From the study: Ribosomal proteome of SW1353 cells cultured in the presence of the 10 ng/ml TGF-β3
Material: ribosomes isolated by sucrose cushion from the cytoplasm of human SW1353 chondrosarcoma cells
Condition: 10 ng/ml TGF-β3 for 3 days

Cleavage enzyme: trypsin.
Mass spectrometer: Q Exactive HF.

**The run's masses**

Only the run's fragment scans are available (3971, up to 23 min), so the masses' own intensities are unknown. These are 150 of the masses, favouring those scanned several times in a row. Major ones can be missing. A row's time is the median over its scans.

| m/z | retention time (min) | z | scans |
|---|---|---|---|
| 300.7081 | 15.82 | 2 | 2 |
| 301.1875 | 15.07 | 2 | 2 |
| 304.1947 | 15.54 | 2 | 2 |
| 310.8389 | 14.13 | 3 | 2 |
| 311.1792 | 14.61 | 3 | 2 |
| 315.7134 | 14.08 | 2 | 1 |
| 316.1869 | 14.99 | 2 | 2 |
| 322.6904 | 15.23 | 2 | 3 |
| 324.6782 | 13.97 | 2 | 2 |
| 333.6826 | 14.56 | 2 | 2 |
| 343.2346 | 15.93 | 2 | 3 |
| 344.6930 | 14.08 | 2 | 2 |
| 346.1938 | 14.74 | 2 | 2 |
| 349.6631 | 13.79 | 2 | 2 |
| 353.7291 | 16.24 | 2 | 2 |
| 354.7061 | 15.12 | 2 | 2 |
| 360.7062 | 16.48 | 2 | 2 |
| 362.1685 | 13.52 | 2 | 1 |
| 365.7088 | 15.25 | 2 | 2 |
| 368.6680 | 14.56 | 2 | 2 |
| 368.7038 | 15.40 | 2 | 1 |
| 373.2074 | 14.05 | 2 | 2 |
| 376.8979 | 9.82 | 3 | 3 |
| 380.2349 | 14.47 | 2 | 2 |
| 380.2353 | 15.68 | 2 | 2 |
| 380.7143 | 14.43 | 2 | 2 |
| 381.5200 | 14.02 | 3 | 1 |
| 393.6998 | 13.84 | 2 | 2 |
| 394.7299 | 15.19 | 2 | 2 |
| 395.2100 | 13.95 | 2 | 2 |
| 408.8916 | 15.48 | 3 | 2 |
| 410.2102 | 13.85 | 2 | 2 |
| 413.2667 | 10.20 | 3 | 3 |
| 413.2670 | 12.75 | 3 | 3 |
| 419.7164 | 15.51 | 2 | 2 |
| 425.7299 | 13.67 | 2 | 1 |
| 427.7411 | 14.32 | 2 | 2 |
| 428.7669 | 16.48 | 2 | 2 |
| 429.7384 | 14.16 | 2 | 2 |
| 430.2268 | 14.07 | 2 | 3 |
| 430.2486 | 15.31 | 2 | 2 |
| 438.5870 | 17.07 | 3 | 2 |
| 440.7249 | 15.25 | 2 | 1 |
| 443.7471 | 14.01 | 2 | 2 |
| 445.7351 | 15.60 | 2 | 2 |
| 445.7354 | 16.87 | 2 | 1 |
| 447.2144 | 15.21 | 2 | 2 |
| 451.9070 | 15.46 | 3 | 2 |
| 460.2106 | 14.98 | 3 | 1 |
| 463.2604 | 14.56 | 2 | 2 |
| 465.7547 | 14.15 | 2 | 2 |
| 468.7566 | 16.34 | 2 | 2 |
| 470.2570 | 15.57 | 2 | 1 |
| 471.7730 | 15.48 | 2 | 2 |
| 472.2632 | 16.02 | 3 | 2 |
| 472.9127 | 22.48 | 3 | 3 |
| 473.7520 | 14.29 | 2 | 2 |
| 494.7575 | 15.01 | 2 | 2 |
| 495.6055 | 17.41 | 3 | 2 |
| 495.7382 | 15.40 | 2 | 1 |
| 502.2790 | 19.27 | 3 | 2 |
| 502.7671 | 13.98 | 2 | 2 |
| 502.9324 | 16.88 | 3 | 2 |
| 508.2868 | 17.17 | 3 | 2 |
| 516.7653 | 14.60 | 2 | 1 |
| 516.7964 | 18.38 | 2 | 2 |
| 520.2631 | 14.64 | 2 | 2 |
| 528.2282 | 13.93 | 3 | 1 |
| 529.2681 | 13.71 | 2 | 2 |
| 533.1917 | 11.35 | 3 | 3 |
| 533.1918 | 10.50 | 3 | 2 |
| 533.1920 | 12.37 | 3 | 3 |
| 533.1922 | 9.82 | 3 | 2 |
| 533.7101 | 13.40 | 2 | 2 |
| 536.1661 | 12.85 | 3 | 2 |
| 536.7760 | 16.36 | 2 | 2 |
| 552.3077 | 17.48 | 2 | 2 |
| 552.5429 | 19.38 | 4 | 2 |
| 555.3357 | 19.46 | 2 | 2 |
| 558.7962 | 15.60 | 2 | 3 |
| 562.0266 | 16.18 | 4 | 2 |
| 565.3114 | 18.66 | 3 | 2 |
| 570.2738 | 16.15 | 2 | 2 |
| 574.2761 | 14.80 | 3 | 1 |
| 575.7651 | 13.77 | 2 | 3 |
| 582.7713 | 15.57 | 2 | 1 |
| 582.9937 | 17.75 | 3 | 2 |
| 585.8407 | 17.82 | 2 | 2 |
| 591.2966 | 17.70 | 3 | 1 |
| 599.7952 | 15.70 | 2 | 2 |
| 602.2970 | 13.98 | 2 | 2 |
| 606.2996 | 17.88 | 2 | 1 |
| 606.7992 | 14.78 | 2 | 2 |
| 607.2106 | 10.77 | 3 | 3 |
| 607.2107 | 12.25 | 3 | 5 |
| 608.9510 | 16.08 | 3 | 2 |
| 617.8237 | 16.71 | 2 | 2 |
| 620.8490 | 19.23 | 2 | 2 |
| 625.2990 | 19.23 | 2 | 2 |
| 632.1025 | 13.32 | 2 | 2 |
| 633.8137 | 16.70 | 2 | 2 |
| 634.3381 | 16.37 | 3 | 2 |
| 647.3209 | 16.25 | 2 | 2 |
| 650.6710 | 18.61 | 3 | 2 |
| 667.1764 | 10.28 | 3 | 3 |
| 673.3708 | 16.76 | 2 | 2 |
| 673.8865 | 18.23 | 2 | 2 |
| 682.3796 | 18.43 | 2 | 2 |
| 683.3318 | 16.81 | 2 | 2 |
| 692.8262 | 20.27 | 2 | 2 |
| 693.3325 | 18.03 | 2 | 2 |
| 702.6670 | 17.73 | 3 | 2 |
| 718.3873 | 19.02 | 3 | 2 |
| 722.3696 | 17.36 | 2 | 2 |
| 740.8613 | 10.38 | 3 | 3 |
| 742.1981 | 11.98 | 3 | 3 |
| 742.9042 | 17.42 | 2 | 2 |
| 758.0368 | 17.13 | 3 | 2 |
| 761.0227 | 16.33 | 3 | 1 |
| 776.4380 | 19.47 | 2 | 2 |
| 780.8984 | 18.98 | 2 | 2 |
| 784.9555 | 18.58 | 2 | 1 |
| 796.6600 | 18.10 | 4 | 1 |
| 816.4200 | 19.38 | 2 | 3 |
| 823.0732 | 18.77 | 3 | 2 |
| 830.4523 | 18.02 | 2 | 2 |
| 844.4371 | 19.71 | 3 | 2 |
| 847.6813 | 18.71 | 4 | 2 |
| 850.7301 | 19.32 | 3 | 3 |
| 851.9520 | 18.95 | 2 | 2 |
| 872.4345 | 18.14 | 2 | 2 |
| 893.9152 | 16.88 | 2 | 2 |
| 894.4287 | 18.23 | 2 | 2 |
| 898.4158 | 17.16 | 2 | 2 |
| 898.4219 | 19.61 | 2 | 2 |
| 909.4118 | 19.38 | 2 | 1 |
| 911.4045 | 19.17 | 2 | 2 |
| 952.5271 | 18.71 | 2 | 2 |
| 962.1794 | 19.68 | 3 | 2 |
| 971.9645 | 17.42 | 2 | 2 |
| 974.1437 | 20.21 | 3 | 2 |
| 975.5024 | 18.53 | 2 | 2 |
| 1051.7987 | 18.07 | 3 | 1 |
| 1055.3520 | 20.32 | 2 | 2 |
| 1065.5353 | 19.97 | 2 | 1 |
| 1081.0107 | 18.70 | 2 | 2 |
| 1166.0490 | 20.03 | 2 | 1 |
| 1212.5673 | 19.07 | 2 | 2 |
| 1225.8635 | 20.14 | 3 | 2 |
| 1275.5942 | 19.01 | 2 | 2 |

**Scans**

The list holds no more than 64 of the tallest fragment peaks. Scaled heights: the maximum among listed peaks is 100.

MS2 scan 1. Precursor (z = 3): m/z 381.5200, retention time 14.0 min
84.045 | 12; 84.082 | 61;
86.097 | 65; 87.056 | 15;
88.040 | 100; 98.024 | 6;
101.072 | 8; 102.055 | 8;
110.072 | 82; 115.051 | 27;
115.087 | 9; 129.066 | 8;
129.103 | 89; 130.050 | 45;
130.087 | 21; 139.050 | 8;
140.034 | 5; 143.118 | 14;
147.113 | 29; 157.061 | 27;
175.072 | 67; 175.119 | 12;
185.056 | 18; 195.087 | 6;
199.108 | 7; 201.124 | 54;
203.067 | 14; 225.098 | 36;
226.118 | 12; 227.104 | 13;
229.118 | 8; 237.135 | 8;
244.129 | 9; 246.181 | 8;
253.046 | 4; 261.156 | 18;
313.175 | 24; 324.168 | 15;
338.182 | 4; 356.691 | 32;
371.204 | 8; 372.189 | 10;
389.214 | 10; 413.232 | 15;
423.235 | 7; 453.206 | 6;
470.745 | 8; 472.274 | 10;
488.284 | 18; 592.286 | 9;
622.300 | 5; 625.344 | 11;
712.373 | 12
Match: DSDLSHVQNK (0.99)
Interpreted peaks: Imm-Q-NH3 84.045, Imm-K-NH3 84.082, Imm-L/I 86.097, Imm-N 87.056, a1 88.040, Imm-Q 101.072, Imm-H 110.072, y1-H2O 129.103, y1-NH3 130.087, y1 147.113, a2 175.072, b2-H2O 185.056, internal-LS 201.124, b2 203.067, internal-SH 225.098, internal-DL 229.118, internal-HV 237.135, y2-NH3 244.129, y2 261.156, y5^2+ 313.175, internal-SHV 324.168, internal-LSH 338.182, y6^2+ 356.691, y3-H2O 371.204, y3-NH3 372.189, y3 389.214, y7^2+ 413.232, y8^2+ 470.745, y4 488.284, y5 625.344, y6 712.373

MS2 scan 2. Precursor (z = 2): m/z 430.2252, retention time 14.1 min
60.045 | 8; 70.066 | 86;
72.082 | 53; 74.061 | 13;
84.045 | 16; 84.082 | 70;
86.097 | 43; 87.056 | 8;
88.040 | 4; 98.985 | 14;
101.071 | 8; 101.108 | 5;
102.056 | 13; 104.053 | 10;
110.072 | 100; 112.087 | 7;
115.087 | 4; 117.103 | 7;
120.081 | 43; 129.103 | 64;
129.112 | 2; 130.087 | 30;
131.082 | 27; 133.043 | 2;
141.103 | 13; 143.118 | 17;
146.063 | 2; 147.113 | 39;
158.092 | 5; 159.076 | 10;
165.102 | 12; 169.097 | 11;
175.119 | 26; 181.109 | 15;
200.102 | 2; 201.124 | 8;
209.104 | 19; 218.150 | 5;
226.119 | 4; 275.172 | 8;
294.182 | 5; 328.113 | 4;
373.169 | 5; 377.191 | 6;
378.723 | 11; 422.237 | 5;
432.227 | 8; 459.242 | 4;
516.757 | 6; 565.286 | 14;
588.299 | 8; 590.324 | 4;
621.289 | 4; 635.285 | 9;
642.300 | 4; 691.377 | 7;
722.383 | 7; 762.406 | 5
Match: HAQTFGAK (0.99)
Interpreted peaks: Imm-T 74.061, Imm-Q-NH3 84.045, Imm-K-NH3 84.082, Imm-Q 101.071, Imm-K 101.108, Imm-H 110.072, Imm-F 120.081, y1-H2O 129.103, y1-NH3 130.087, y1 147.113, a2 181.109, y2-NH3 201.124, b2 209.104, y2 218.150, y3 275.172, y4 422.237, b6 642.300, y7 722.383

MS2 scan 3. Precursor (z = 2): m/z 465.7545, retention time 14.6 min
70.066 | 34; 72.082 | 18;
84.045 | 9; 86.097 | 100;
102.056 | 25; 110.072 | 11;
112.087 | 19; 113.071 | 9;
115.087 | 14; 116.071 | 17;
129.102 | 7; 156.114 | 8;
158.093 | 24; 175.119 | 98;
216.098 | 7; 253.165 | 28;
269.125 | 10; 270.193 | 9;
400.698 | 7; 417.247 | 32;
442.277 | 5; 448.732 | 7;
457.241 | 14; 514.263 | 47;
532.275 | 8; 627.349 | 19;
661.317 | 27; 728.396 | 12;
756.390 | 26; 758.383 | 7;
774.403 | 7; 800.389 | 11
Match: LREDLER (0.98)
Interpreted peaks: Imm-E-H2O 84.045, Imm-L/I 86.097, Imm-E 102.056, Imm-R-NH3 112.087, y1-NH3 158.093, y1 175.119, b2-NH3 253.165, b2 270.193, y6-NH3^2+ 400.698, y3 417.247, prec-NH3^2+ 457.241, b4 514.263, y4 532.275, b5 627.349, y5 661.317, a6 728.396, b6 756.390, y6-NH3 800.389

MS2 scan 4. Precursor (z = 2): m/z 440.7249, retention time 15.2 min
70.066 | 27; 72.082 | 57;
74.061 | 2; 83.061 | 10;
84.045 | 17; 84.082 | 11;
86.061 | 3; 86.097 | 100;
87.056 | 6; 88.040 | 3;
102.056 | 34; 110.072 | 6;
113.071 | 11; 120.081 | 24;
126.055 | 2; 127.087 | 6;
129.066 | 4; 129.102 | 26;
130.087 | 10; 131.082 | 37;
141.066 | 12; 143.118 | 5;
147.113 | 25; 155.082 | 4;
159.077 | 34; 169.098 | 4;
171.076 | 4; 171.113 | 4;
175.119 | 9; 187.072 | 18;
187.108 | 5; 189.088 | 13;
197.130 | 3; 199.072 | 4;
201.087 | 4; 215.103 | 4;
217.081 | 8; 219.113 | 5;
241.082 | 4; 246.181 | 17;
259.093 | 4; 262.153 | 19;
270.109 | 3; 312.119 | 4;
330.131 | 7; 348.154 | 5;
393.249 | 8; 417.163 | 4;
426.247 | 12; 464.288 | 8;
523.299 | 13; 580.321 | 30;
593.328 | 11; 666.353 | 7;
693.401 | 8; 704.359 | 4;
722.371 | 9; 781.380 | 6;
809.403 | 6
Match: ASEEAFVK (0.99)
Interpreted peaks: Imm-V 72.082, Imm-E-H2O 84.045, Imm-K-NH3 84.082, Imm-E 102.056, Imm-F 120.081, y1-H2O 129.102, y1-NH3 130.087, a2 131.082, b2-H2O 141.066, y1 147.113, b2 159.077, y2 246.181, b3-H2O 270.109, internal-EEA-H2O 312.119, internal-EEA 330.131, internal-EAF 348.154, y3 393.249, b4 417.163, y4 464.288, y5 593.328, y6-H2O 704.359, y6 722.371, y7 809.403
Probably mixed in: GEIGPPGPR, charge 2, m/z 440.24; its peaks: y1 175.119, b2 187.072, y4 426.247, y5 523.299, y6 580.321, y7 693.401

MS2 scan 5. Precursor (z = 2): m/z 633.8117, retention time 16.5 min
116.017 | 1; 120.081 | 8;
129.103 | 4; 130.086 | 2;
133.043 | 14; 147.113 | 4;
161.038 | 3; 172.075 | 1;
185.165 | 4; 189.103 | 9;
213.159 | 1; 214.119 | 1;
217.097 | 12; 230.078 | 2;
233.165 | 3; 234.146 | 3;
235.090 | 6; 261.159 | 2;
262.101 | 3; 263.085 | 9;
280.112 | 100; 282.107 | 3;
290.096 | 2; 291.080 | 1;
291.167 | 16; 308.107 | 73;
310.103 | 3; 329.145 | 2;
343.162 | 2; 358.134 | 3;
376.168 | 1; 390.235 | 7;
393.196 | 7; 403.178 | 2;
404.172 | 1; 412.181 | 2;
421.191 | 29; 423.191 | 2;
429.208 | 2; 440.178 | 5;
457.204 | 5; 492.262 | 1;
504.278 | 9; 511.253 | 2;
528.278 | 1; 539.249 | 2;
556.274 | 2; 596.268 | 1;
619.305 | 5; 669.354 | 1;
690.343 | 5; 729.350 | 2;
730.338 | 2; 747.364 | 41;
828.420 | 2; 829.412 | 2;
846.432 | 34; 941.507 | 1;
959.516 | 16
Match: C[+57.0215]FIVGADNVGSK (0.99)
Interpreted peaks: Imm-F 120.081, y1-H2O 129.103, y1-NH3 130.086, a1 133.043, y1 147.113, internal-IV-CO 185.165, internal-IV 213.159, internal-NV 214.119, internal-DN 230.078, internal-FI-CO 233.165, y2 234.146, internal-FI 261.159, a2 280.112, b2-H2O 290.096, y3 291.167, b2 308.107, internal-DNV 329.145, internal-VGAD 343.162, internal-GADN 358.134, y4 390.235, a3 393.196, b3-H2O 403.178, b3 421.191, y5 504.278, y6 619.305, y7 690.343, y8-H2O 729.350, y8-NH3 730.338, y8 747.364, y9-H2O 828.420, y9-NH3 829.412, y9 846.432, y10-H2O 941.507, y10 959.516

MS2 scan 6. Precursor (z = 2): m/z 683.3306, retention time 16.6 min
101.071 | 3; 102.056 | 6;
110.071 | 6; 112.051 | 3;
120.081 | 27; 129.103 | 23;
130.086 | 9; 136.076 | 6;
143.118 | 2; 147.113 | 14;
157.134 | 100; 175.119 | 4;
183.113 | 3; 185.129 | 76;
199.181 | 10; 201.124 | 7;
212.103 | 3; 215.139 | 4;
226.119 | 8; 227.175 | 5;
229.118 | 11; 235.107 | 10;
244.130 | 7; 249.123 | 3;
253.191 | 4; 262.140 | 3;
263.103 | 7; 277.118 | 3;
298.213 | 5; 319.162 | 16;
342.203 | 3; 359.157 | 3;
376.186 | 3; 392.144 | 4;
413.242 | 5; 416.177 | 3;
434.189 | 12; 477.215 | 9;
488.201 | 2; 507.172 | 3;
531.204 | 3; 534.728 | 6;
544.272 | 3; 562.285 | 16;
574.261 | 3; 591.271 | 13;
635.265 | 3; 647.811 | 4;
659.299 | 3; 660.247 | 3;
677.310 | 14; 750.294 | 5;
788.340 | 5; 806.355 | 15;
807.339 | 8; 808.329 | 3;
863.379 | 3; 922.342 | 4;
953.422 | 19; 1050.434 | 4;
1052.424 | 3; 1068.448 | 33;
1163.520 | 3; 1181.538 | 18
Match: ALLDFEDKDGDK (0.99)
Interpreted peaks: Imm-E 102.056, Imm-F 120.081, y1-H2O 129.103, y1-NH3 130.086, y1 147.113, a2 157.134, b2 185.129, internal-LL-CO 199.181, internal-LD-CO 201.124, internal-LL 227.175, internal-LD 229.118, internal-DF-CO 235.107, y2-H2O 244.130, internal-FE-CO 249.123, y2 262.140, internal-DF 263.103, internal-FE 277.118, b3 298.213, y3 319.162, internal-LLD 342.203, internal-DKD 359.157, internal-LDF 376.186, internal-DFE 392.144, b4 413.242, y4-H2O 416.177, y4 434.189, y8^2+ 477.215, internal-EDKD 488.201, internal-DFED 507.172, y9^2+ 534.728, y5-H2O 544.272, y5 562.285, y10^2+ 591.271, y11^2+ 647.811, y6-H2O 659.299, y6 677.310, y7-H2O 788.340, y7 806.355, y8 953.422, y9-H2O 1050.434, y9 1068.448, y10-H2O 1163.520, y10 1181.538

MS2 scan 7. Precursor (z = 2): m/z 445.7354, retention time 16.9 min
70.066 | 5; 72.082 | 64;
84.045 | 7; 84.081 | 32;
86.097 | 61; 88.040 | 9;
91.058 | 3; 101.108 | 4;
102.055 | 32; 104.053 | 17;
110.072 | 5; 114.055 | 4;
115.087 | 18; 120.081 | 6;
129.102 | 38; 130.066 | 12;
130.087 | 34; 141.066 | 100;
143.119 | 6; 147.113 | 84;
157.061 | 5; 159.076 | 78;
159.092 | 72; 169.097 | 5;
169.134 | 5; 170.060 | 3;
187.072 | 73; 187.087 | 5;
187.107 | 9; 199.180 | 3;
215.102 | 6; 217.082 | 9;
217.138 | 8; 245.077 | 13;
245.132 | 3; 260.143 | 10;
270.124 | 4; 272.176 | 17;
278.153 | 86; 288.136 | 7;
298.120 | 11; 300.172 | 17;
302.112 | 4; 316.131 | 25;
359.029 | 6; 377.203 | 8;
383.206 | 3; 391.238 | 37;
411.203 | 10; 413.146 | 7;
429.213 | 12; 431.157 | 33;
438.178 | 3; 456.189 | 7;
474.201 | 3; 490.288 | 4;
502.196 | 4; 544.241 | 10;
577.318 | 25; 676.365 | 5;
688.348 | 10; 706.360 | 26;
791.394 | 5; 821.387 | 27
Match: VDWLTEK (0.95)
Interpreted peaks: Imm-V 72.082, Imm-E-H2O 84.045, Imm-K-NH3 84.081, Imm-L/I 86.097, Imm-D 88.040, Imm-K 101.108, Imm-E 102.055, y1-H2O 129.102, y1-NH3 130.087, y1 147.113, Imm-W 159.092, a2 187.107, b2 215.102, y3 377.203, y4 490.288, y5 676.365, y6 791.394
Probably mixed in: ADEWLMK, charge 2, m/z 446.72; its peaks: b2 187.072, y2 278.153, y3 391.238, b4 502.196, y4 577.318, y5 706.360, y6 821.387

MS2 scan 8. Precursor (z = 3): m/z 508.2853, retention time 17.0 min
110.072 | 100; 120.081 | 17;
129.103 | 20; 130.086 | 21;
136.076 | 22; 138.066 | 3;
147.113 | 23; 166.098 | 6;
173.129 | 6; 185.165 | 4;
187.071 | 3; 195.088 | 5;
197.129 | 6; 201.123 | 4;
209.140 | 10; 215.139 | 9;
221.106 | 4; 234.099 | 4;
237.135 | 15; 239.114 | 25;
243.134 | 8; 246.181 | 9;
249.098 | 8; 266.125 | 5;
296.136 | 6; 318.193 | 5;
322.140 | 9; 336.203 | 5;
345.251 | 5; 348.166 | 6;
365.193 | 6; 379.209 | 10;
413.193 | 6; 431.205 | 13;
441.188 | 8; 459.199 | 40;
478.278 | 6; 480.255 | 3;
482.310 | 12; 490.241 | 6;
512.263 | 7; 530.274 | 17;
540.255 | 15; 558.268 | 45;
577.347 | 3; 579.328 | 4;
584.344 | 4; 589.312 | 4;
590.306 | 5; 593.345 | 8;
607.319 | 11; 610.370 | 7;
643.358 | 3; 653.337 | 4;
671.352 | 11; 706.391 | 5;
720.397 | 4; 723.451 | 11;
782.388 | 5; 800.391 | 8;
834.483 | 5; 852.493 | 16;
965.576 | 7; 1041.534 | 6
Match: HTGYVIELQHVVK (0.99)
Interpreted peaks: Imm-H 110.072, y1-H2O 129.103, y1-NH3 130.086, Imm-Y 136.076, y1 147.113, y3^2+ 173.129, internal-HV-CO 209.140, internal-IE-CO 215.139, b2-H2O 221.106, internal-HV 237.135, b2 239.114, internal-IE 243.134, y2 246.181, internal-QH 266.125, b3 296.136, internal-TGY 322.140, internal-HVV 336.203, y3 345.251, internal-QHV 365.193, internal-LQH 379.209, a4 431.205, b4-H2O 441.188, b4 459.199, internal-LQHV 478.278, y4 482.310, b9-H2O^2+ 512.263, a5 530.274, b5-H2O 540.255, b5 558.268, y5-NH3 593.345, y5 610.370, a6 643.358, b6-H2O 653.337, b6 671.352, y6 723.451, b7-H2O 782.388, b7 800.391, y7-H2O 834.483, y7 852.493, y8 965.576, b9 1041.534

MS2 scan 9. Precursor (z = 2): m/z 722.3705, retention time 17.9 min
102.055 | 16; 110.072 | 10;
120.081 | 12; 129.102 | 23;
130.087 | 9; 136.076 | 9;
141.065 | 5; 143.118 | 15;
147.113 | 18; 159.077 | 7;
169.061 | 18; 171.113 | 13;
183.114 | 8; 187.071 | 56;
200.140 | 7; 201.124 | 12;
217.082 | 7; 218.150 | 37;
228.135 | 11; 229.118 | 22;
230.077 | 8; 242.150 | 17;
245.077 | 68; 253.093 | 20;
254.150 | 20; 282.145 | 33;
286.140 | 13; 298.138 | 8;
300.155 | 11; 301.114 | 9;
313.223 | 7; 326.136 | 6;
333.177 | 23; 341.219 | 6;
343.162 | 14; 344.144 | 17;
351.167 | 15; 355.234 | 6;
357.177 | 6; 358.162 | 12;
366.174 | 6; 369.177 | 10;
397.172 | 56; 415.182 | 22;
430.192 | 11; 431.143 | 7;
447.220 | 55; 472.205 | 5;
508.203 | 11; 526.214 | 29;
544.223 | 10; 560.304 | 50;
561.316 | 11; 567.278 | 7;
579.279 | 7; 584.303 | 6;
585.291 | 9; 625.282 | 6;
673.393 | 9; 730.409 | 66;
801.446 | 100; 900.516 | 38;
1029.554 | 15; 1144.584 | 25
Match: EGLDEVAGIINDAK (0.99)
Interpreted peaks: a1 102.055, y1-H2O 129.102, y1-NH3 130.087, internal-GL-CO 143.118, y1 147.113, a2 159.077, b2-H2O 169.061, internal-GL 171.113, b2 187.071, y2-H2O 200.140, y2-NH3 201.124, internal-DE-CO 217.082, y2 218.150, internal-IN 228.135, internal-LD 229.118, internal-ND 230.077, internal-AGI 242.150, internal-DE 245.077, b3-H2O 282.145, internal-GLD 286.140, b3 300.155, internal-NDA 301.114, internal-DEV-H2O 326.136, y3 333.177, internal-IIN 341.219, internal-IND 343.162, internal-DEV 344.144, internal-AGII 355.234, internal-EVAG 357.177, internal-LDE 358.162, b4-H2O 397.172, b4 415.182, y4-NH3 430.192, y4 447.220, b5-H2O 526.214, b5 544.223, y5 560.304, b6-H2O 625.282, y6 673.393, y7 730.409, y8 801.446, y9 900.516, y10 1029.554, y11 1144.584

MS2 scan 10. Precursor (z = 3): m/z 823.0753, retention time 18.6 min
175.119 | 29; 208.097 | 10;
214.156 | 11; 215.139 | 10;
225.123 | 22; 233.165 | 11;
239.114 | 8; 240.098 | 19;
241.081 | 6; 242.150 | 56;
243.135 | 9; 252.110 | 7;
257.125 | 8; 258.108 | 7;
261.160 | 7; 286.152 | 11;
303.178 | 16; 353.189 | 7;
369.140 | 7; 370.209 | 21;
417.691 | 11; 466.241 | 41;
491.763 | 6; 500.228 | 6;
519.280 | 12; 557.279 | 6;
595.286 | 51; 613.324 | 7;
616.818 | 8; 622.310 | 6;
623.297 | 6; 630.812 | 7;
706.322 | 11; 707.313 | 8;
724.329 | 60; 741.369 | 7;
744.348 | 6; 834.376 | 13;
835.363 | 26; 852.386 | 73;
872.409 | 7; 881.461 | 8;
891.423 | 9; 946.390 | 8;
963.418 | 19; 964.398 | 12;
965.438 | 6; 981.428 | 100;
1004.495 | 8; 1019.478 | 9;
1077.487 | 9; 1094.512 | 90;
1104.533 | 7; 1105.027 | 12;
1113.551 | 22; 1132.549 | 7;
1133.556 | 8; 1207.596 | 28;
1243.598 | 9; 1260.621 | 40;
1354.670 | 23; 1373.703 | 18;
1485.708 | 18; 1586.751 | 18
Match: LQQLFNHTMFILEQEEYQR (0.99)
Interpreted peaks: y1 175.119, a2 214.156, internal-LE-CO 215.139, b2-NH3 225.123, internal-LF-CO 233.165, internal-HT 239.114, internal-EQ-H2O 240.098, b2 242.150, internal-LE 243.135, internal-NH 252.110, internal-QQ 257.125, internal-EQ 258.108, internal-LF 261.160, y2-NH3 286.152, y2 303.178, b3 370.209, y6-H2O^2+ 417.691, y3 466.241, b8^2+ 491.763, internal-FNHT 500.228, b9^2+ 557.279, y4 595.286, b10^2+ 630.812, y5-H2O 706.322, y5 724.329, y6-H2O 834.376, y6-NH3 835.363, y6 852.386, b7 881.461, y7-H2O 963.418, y7-NH3 964.398, y7 981.428, y8-NH3 1077.487, y8 1094.512, y17-H2O^2+ 1104.533, y17-NH3^2+ 1105.027, b9 1113.551, y9 1207.596, b10-NH3 1243.598, b10 1260.621, y10 1354.670, b11 1373.703, y11 1485.708, y12 1586.751

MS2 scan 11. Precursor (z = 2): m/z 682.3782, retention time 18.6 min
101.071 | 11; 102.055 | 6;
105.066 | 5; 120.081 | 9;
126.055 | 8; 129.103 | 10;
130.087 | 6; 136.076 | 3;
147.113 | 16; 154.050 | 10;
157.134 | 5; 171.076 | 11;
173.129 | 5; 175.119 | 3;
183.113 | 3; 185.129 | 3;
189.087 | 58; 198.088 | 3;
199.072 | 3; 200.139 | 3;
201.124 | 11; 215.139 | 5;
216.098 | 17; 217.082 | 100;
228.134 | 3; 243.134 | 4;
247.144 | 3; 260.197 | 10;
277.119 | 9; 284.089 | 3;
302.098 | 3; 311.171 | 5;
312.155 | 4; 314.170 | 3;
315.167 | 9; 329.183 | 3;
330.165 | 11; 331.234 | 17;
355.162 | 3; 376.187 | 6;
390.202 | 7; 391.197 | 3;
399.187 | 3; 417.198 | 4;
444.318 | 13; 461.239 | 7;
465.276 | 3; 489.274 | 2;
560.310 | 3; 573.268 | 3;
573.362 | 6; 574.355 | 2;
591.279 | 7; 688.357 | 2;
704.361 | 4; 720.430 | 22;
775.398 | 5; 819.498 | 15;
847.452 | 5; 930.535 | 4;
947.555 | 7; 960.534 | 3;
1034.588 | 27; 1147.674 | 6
Match: SEISQVFEIALK (0.99)
Interpreted peaks: Imm-Q 101.071, Imm-E 102.055, Imm-F 120.081, y1-H2O 129.103, y1-NH3 130.087, y1 147.113, internal-IA-CO 157.134, internal-IS-CO 173.129, internal-IS-H2O 183.113, internal-IA 185.129, a2 189.087, internal-SQ-H2O 198.088, b2-H2O 199.072, internal-QV-CO 200.139, internal-IS 201.124, internal-EI-CO 215.139, internal-SQ 216.098, b2 217.082, internal-QV 228.134, internal-EI 243.134, internal-VF 247.144, y2 260.197, internal-FE 277.119, internal-ISQ-H2O 311.171, b3-H2O 312.155, internal-EIA 314.170, internal-SQV 315.167, internal-ISQ 329.183, b3 330.165, y3 331.234, internal-VFE 376.187, internal-FEI 390.202, b4-H2O 399.187, b4 417.198, y4 444.318, internal-FEIA 461.239, y8-H2O^2+ 465.276, internal-VFEI 489.274, y5 573.362, y6 720.430, y7 819.498, y8-NH3 930.535, y8 947.555, y9 1034.588, y10 1147.674

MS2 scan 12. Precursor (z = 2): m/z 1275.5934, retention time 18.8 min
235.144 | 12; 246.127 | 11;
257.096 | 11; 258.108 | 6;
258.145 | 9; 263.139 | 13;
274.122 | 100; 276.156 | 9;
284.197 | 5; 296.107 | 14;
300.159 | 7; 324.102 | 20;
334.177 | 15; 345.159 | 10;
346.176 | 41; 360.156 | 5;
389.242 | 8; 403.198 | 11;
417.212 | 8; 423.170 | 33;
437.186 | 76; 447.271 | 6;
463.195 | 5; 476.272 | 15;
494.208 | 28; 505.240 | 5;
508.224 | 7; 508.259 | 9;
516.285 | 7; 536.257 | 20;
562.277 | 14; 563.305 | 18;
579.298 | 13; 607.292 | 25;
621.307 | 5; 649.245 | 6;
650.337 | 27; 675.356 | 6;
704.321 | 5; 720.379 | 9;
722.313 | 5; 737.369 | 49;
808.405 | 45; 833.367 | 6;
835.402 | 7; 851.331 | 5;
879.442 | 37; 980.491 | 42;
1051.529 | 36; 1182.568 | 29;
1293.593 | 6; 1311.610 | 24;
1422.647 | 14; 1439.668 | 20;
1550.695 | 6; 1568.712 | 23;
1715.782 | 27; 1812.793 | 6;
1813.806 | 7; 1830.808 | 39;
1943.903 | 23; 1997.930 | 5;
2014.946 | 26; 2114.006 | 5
Match: LC[+57.0215]YVALDFEQEMATAASSSSLEK (0.99)
Interpreted peaks: internal-YV-CO 235.144, a2 246.127, internal-EQ 258.108, y2-H2O 258.145, internal-YV 263.139, b2 274.122, y2 276.156, internal-VAL 284.197, internal-C[+57.0215]Y-CO 296.107, internal-C[+57.0215]Y 324.102, internal-YVA 334.177, y3 389.242, internal-C[+57.0215]YV 423.170, b3 437.186, y4 476.272, internal-C[+57.0215]YVA 494.208, a4 508.259, b4 536.257, y5 563.305, a5 579.298, b5 607.292, y6 650.337, b6 720.379, y7 737.369, y8 808.405, b7 835.402, y9 879.442, y10 980.491, y11 1051.529, y12 1182.568, y13-H2O 1293.593, y13 1311.610, y14-NH3 1422.647, y14 1439.668, y15-H2O 1550.695, y15 1568.712, y16 1715.782, y17-H2O 1812.793, b16 1813.806, y17 1830.808, y18 1943.903, y19 2014.946, y20 2114.006

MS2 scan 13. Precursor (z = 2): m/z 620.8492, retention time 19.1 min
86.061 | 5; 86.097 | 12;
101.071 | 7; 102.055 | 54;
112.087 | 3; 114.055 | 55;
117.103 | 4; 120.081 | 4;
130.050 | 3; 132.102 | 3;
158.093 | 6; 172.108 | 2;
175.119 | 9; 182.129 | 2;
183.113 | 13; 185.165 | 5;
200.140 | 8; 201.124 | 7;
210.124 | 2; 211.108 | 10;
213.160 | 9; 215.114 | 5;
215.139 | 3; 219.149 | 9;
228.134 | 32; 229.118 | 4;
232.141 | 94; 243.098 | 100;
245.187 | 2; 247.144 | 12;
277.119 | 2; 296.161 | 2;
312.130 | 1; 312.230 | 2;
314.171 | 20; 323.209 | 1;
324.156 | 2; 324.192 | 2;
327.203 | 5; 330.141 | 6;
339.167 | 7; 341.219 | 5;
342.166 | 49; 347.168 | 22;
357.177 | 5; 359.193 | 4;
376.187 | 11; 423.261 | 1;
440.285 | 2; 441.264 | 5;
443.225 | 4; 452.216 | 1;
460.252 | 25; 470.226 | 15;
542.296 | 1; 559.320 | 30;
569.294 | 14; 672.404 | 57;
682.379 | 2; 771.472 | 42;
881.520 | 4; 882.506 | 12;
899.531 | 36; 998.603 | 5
Match: [+42.0106]-AEVQVLVLDGR (0.99)
Interpreted peaks: a1 86.061, Imm-L/I 86.097, Imm-Q 101.071, Imm-E 102.055, Imm-R-NH3 112.087, b1 114.055, y1-NH3 158.093, y1 175.119, internal-VL-CO 185.165, internal-VQ-CO 200.140, internal-EV-CO 201.124, internal-EV-H2O 211.108, internal-VL 213.160, y2-NH3 215.114, internal-VQ 228.134, internal-EV 229.118, y2 232.141, b2 243.098, internal-VLV 312.230, a3 314.171, b3-H2O 324.156, internal-VQV 327.203, y3-NH3 330.141, internal-EVQ-H2O 339.167, internal-QVL 341.219, b3 342.166, y3 347.168, internal-EVQ 357.177, internal-VQVL 440.285, y8-H2O^2+ 441.264, y4-NH3 443.225, b4-H2O 452.216, y4 460.252, b4 470.226, y5-NH3 542.296, y5 559.320, b5 569.294, y6 672.404, b6 682.379, y7 771.472, y8-H2O 881.520, y8-NH3 882.506, y8 899.531, y9 998.603

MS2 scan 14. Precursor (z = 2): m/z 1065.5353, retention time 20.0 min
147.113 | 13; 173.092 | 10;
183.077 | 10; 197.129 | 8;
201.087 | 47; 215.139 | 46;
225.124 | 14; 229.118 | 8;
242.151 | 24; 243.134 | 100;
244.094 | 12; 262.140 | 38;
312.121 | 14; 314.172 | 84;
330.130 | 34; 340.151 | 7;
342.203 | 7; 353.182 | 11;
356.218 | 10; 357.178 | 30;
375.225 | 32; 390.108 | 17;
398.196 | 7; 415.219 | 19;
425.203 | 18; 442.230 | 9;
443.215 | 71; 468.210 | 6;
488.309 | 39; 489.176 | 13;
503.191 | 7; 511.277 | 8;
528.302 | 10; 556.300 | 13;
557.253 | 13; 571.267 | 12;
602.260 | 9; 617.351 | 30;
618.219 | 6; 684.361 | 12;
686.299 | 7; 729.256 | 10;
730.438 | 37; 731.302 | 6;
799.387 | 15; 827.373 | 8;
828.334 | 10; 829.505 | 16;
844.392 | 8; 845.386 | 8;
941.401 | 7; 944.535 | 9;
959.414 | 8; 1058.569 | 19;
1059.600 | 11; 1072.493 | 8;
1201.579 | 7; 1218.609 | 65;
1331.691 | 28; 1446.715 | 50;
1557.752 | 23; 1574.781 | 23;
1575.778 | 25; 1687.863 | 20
Match: IEAELQDIC[+57.0215]NDVLELLDK (0.99)
Interpreted peaks: y1 147.113, internal-EA-CO 173.092, internal-EA-H2O 183.077, internal-EA 201.087, a2 215.139, b2-H2O 225.124, internal-DI 229.118, internal-LQ 242.151, b2 243.134, internal-QD 244.094, y2 262.140, internal-EAE-H2O 312.121, b3 314.172, internal-EAE 330.130, internal-VLE 342.203, internal-LEL 356.218, internal-LQD 357.178, y3 375.225, internal-C[+57.0215]ND 390.108, a4 415.219, b4-H2O 425.203, internal-AELQ 442.230, b4 443.215, y4 488.309, internal-C[+57.0215]NDV 489.176, internal-DIC[+57.0215]N 503.191, a5 528.302, b5 556.300, y5 617.351, b6 684.361, y6 730.438, b7 799.387, y7 829.505, y8 944.535, y9 1058.569, b9 1072.493, y10-NH3 1201.579, y10 1218.609, y11 1331.691, y12 1446.715, y13-NH3 1557.752, y13 1574.781, y13 isotope 1575.778, y14 1687.863

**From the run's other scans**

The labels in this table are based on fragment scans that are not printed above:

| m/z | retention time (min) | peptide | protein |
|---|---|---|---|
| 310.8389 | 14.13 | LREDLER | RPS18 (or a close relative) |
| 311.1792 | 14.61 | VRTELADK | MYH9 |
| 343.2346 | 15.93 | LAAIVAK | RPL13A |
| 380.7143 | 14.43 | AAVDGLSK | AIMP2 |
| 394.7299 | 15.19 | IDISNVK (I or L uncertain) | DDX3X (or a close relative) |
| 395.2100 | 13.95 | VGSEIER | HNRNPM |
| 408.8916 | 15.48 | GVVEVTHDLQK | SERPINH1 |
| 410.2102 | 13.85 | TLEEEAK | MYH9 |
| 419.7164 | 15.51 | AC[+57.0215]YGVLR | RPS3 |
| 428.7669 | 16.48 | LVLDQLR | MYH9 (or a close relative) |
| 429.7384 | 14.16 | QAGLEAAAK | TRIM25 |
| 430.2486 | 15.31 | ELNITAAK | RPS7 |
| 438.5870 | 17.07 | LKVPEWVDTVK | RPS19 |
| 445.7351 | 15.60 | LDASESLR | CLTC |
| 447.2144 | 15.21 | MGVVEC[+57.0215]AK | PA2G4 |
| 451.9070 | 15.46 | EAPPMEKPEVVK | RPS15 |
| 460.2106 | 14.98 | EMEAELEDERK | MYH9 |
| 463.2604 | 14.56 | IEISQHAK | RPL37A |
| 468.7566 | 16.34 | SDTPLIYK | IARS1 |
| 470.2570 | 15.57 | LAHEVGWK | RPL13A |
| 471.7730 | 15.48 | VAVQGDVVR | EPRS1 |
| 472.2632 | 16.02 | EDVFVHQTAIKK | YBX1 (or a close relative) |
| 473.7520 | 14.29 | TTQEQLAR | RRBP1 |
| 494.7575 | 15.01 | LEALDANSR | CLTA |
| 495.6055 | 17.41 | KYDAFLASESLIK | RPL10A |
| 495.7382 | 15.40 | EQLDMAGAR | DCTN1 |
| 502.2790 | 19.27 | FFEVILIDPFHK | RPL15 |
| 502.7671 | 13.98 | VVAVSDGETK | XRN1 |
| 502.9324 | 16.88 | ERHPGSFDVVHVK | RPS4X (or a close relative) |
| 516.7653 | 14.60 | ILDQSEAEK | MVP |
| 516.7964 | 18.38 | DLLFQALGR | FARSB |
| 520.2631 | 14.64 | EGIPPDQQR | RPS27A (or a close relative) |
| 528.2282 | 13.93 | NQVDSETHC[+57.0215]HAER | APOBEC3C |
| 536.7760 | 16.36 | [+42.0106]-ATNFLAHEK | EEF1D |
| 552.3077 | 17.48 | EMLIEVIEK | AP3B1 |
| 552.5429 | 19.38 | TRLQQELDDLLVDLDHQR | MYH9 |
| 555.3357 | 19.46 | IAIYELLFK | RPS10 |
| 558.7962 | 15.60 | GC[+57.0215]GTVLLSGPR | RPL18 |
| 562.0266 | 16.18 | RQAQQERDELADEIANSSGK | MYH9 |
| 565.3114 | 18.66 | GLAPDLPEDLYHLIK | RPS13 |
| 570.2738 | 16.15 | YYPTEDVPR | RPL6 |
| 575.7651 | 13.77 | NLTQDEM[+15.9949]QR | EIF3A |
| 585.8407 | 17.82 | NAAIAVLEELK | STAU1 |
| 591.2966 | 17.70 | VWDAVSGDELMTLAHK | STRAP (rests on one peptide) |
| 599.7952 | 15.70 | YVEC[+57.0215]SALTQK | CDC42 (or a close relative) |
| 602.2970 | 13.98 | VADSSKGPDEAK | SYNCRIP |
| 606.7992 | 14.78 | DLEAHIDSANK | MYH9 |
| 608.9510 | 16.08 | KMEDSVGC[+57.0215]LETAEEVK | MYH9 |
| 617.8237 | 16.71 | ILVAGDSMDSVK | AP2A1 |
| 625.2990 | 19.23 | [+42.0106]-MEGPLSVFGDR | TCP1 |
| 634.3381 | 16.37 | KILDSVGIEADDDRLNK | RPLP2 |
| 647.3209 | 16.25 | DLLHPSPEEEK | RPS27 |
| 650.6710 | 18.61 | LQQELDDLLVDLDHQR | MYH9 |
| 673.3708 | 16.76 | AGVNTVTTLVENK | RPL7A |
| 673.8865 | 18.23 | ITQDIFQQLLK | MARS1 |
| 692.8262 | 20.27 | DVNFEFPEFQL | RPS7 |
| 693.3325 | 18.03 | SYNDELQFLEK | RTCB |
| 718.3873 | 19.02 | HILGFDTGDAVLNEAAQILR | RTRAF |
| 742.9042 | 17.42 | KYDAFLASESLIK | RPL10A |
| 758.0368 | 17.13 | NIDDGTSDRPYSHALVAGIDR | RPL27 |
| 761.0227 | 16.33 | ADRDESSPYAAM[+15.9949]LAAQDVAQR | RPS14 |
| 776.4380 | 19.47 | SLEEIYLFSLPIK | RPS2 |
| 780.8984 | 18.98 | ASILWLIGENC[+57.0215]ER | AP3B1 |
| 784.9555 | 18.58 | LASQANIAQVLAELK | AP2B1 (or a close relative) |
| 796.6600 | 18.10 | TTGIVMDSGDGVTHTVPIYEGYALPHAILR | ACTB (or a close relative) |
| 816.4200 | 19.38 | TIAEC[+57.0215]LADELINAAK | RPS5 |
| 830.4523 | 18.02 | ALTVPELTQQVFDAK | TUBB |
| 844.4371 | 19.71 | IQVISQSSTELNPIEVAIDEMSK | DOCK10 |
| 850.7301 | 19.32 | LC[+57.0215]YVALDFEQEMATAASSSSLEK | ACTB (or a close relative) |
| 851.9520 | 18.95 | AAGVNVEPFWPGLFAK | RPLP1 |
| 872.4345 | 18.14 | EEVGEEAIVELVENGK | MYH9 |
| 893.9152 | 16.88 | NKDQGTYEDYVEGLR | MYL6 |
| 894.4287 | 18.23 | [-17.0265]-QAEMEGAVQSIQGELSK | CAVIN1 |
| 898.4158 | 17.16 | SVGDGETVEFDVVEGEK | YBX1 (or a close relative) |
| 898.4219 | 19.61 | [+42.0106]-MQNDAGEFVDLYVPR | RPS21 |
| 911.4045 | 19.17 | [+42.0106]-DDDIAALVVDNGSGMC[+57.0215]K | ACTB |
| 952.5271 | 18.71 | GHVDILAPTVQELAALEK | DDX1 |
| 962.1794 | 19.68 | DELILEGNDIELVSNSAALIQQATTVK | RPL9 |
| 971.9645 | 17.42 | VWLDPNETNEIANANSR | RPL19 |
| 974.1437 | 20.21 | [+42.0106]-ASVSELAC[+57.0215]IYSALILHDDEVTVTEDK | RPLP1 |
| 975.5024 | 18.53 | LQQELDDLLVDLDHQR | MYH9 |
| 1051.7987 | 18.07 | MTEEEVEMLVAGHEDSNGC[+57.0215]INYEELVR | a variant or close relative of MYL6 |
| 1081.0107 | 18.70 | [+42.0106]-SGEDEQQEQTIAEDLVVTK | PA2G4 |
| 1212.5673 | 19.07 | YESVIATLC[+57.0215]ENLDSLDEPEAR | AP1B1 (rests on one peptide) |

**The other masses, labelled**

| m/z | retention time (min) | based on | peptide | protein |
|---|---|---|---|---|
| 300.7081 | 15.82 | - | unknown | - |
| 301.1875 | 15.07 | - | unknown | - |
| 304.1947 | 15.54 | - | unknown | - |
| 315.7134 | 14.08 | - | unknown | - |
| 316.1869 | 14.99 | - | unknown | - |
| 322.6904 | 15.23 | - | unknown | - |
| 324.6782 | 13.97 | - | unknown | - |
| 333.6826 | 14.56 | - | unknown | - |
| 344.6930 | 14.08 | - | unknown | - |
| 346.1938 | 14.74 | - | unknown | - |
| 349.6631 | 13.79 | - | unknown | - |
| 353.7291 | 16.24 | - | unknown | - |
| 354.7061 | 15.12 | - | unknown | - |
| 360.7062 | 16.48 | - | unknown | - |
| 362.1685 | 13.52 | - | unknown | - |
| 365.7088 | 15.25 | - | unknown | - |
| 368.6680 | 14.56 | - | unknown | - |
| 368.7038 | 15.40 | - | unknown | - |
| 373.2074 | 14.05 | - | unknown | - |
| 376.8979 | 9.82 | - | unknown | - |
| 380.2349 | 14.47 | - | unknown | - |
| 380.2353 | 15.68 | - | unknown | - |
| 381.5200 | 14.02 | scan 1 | DSDLSHVQNK | SYNCRIP |
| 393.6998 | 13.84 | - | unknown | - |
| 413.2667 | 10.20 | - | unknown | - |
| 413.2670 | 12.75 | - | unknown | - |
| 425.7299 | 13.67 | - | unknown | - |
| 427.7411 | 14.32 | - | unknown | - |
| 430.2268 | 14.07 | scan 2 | HAQTFGAK | SKIC2 |
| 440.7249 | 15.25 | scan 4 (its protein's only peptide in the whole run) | ASEEAFVK | CLTB (rests on one peptide) |
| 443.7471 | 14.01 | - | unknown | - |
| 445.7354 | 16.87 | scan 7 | VDWLTEK | EIF4A1 (or a close relative) |
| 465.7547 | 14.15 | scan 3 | LREDLER | RPS18 (or a close relative) |
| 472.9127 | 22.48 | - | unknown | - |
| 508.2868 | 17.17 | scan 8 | HTGYVIELQHVVK | QARS1 |
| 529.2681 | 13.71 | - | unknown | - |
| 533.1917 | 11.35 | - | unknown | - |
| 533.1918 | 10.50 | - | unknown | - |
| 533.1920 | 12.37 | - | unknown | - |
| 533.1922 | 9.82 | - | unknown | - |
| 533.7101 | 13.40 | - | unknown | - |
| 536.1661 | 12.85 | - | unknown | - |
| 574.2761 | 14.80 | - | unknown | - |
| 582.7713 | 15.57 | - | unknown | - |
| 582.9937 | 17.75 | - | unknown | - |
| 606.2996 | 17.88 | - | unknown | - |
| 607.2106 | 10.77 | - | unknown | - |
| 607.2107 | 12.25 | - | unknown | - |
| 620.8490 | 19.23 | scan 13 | [+42.0106]-AEVQVLVLDGR | RPL13A |
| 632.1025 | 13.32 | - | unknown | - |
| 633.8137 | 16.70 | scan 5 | C[+57.0215]FIVGADNVGSK | RPLP0 (or a close relative) |
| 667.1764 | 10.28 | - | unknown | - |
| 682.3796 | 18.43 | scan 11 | SEISQVFEIALK | STAU1 |
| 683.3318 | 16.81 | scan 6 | ALLDFEDKDGDK | MVP |
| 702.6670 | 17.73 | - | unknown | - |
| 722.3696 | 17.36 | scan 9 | EGLDEVAGIINDAK | CKAP5 |
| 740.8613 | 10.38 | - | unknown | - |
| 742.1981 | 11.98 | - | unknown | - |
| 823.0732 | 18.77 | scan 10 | LQQLFNHTMFILEQEEYQR | MYH9 (or a close relative) |
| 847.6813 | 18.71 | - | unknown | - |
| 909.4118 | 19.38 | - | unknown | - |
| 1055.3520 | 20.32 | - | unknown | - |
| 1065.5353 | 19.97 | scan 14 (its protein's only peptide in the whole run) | IEAELQDIC[+57.0215]NDVLELLDK | YWHAB (rests on one peptide) |
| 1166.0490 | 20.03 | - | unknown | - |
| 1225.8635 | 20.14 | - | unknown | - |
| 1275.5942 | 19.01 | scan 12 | LC[+57.0215]YVALDFEQEMATAASSSSLEK | ACTB (or a close relative) |

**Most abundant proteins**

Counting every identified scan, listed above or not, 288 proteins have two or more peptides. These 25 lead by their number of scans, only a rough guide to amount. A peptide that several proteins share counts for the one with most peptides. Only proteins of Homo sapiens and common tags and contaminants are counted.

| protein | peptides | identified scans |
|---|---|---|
| Myosin-9 (MYH9, P35579) | 139 | 217 |
| Clathrin heavy chain 1 (CLTC, Q00610) | 56 | 68 |
| Major vault protein (MVP, Q14764) | 42 | 54 |
| Actin, cytoplasmic 1 (ACTB, P60709) | 22 | 46 |
| Bifunctional glutamate/proline--tRNA ligase (EPRS1, P07814) | 39 | 43 |
| Eukaryotic translation initiation factor 3 subunit A (EIF3A, Q14152) | 30 | 36 |
| Staphylococcal nuclease domain-containing protein 1 (SND1, Q7KZF4) | 30 | 36 |
| Ribosome-binding protein 1 (RRBP1, Q9P2E9) | 27 | 28 |
| Isoleucine--tRNA ligase, cytoplasmic (IARS1, P41252) | 25 | 26 |
| Small ribosomal subunit protein RACK1 (RACK1, P63244) | 20 | 25 |
| Large ribosomal subunit protein uL3 (RPL3, P39023) | 19 | 25 |
| SERPINE1 mRNA-binding protein 1 (SERBP1, Q8NC51) | 19 | 25 |
| Glutamine--tRNA ligase (QARS1, P47897) | 19 | 25 |
| Large ribosomal subunit protein uL18 (RPL5, P46777) | 16 | 25 |
| Eukaryotic translation initiation factor 3 subunit C (EIF3C, Q99613) | 20 | 24 |
| Collagen alpha-1(I) chain (COL1A1, P02452) | 22 | 23 |
| Leucine--tRNA ligase, cytoplasmic (LARS1, Q9P2J5) | 21 | 23 |
| Heterogeneous nuclear ribonucleoprotein Q (SYNCRIP, O60506) | 18 | 23 |
| Small ribosomal subunit protein uS3 (RPS3, P23396) | 18 | 21 |
| Small ribosomal subunit protein eS1 (RPS3A, P61247) | 12 | 21 |
| Ras GTPase-activating-like protein IQGAP1 (IQGAP1, P46940) | 19 | 20 |
| Serpin H1 (SERPINH1, P50454) | 15 | 20 |
| Large ribosomal subunit protein uL1 (RPL10A, P62906) | 13 | 20 |
| Eukaryotic translation initiation factor 3 subunit B (EIF3B, P55884) | 19 | 19 |
| Large ribosomal subunit protein uL4 (RPL4, P36578) | 16 | 19 |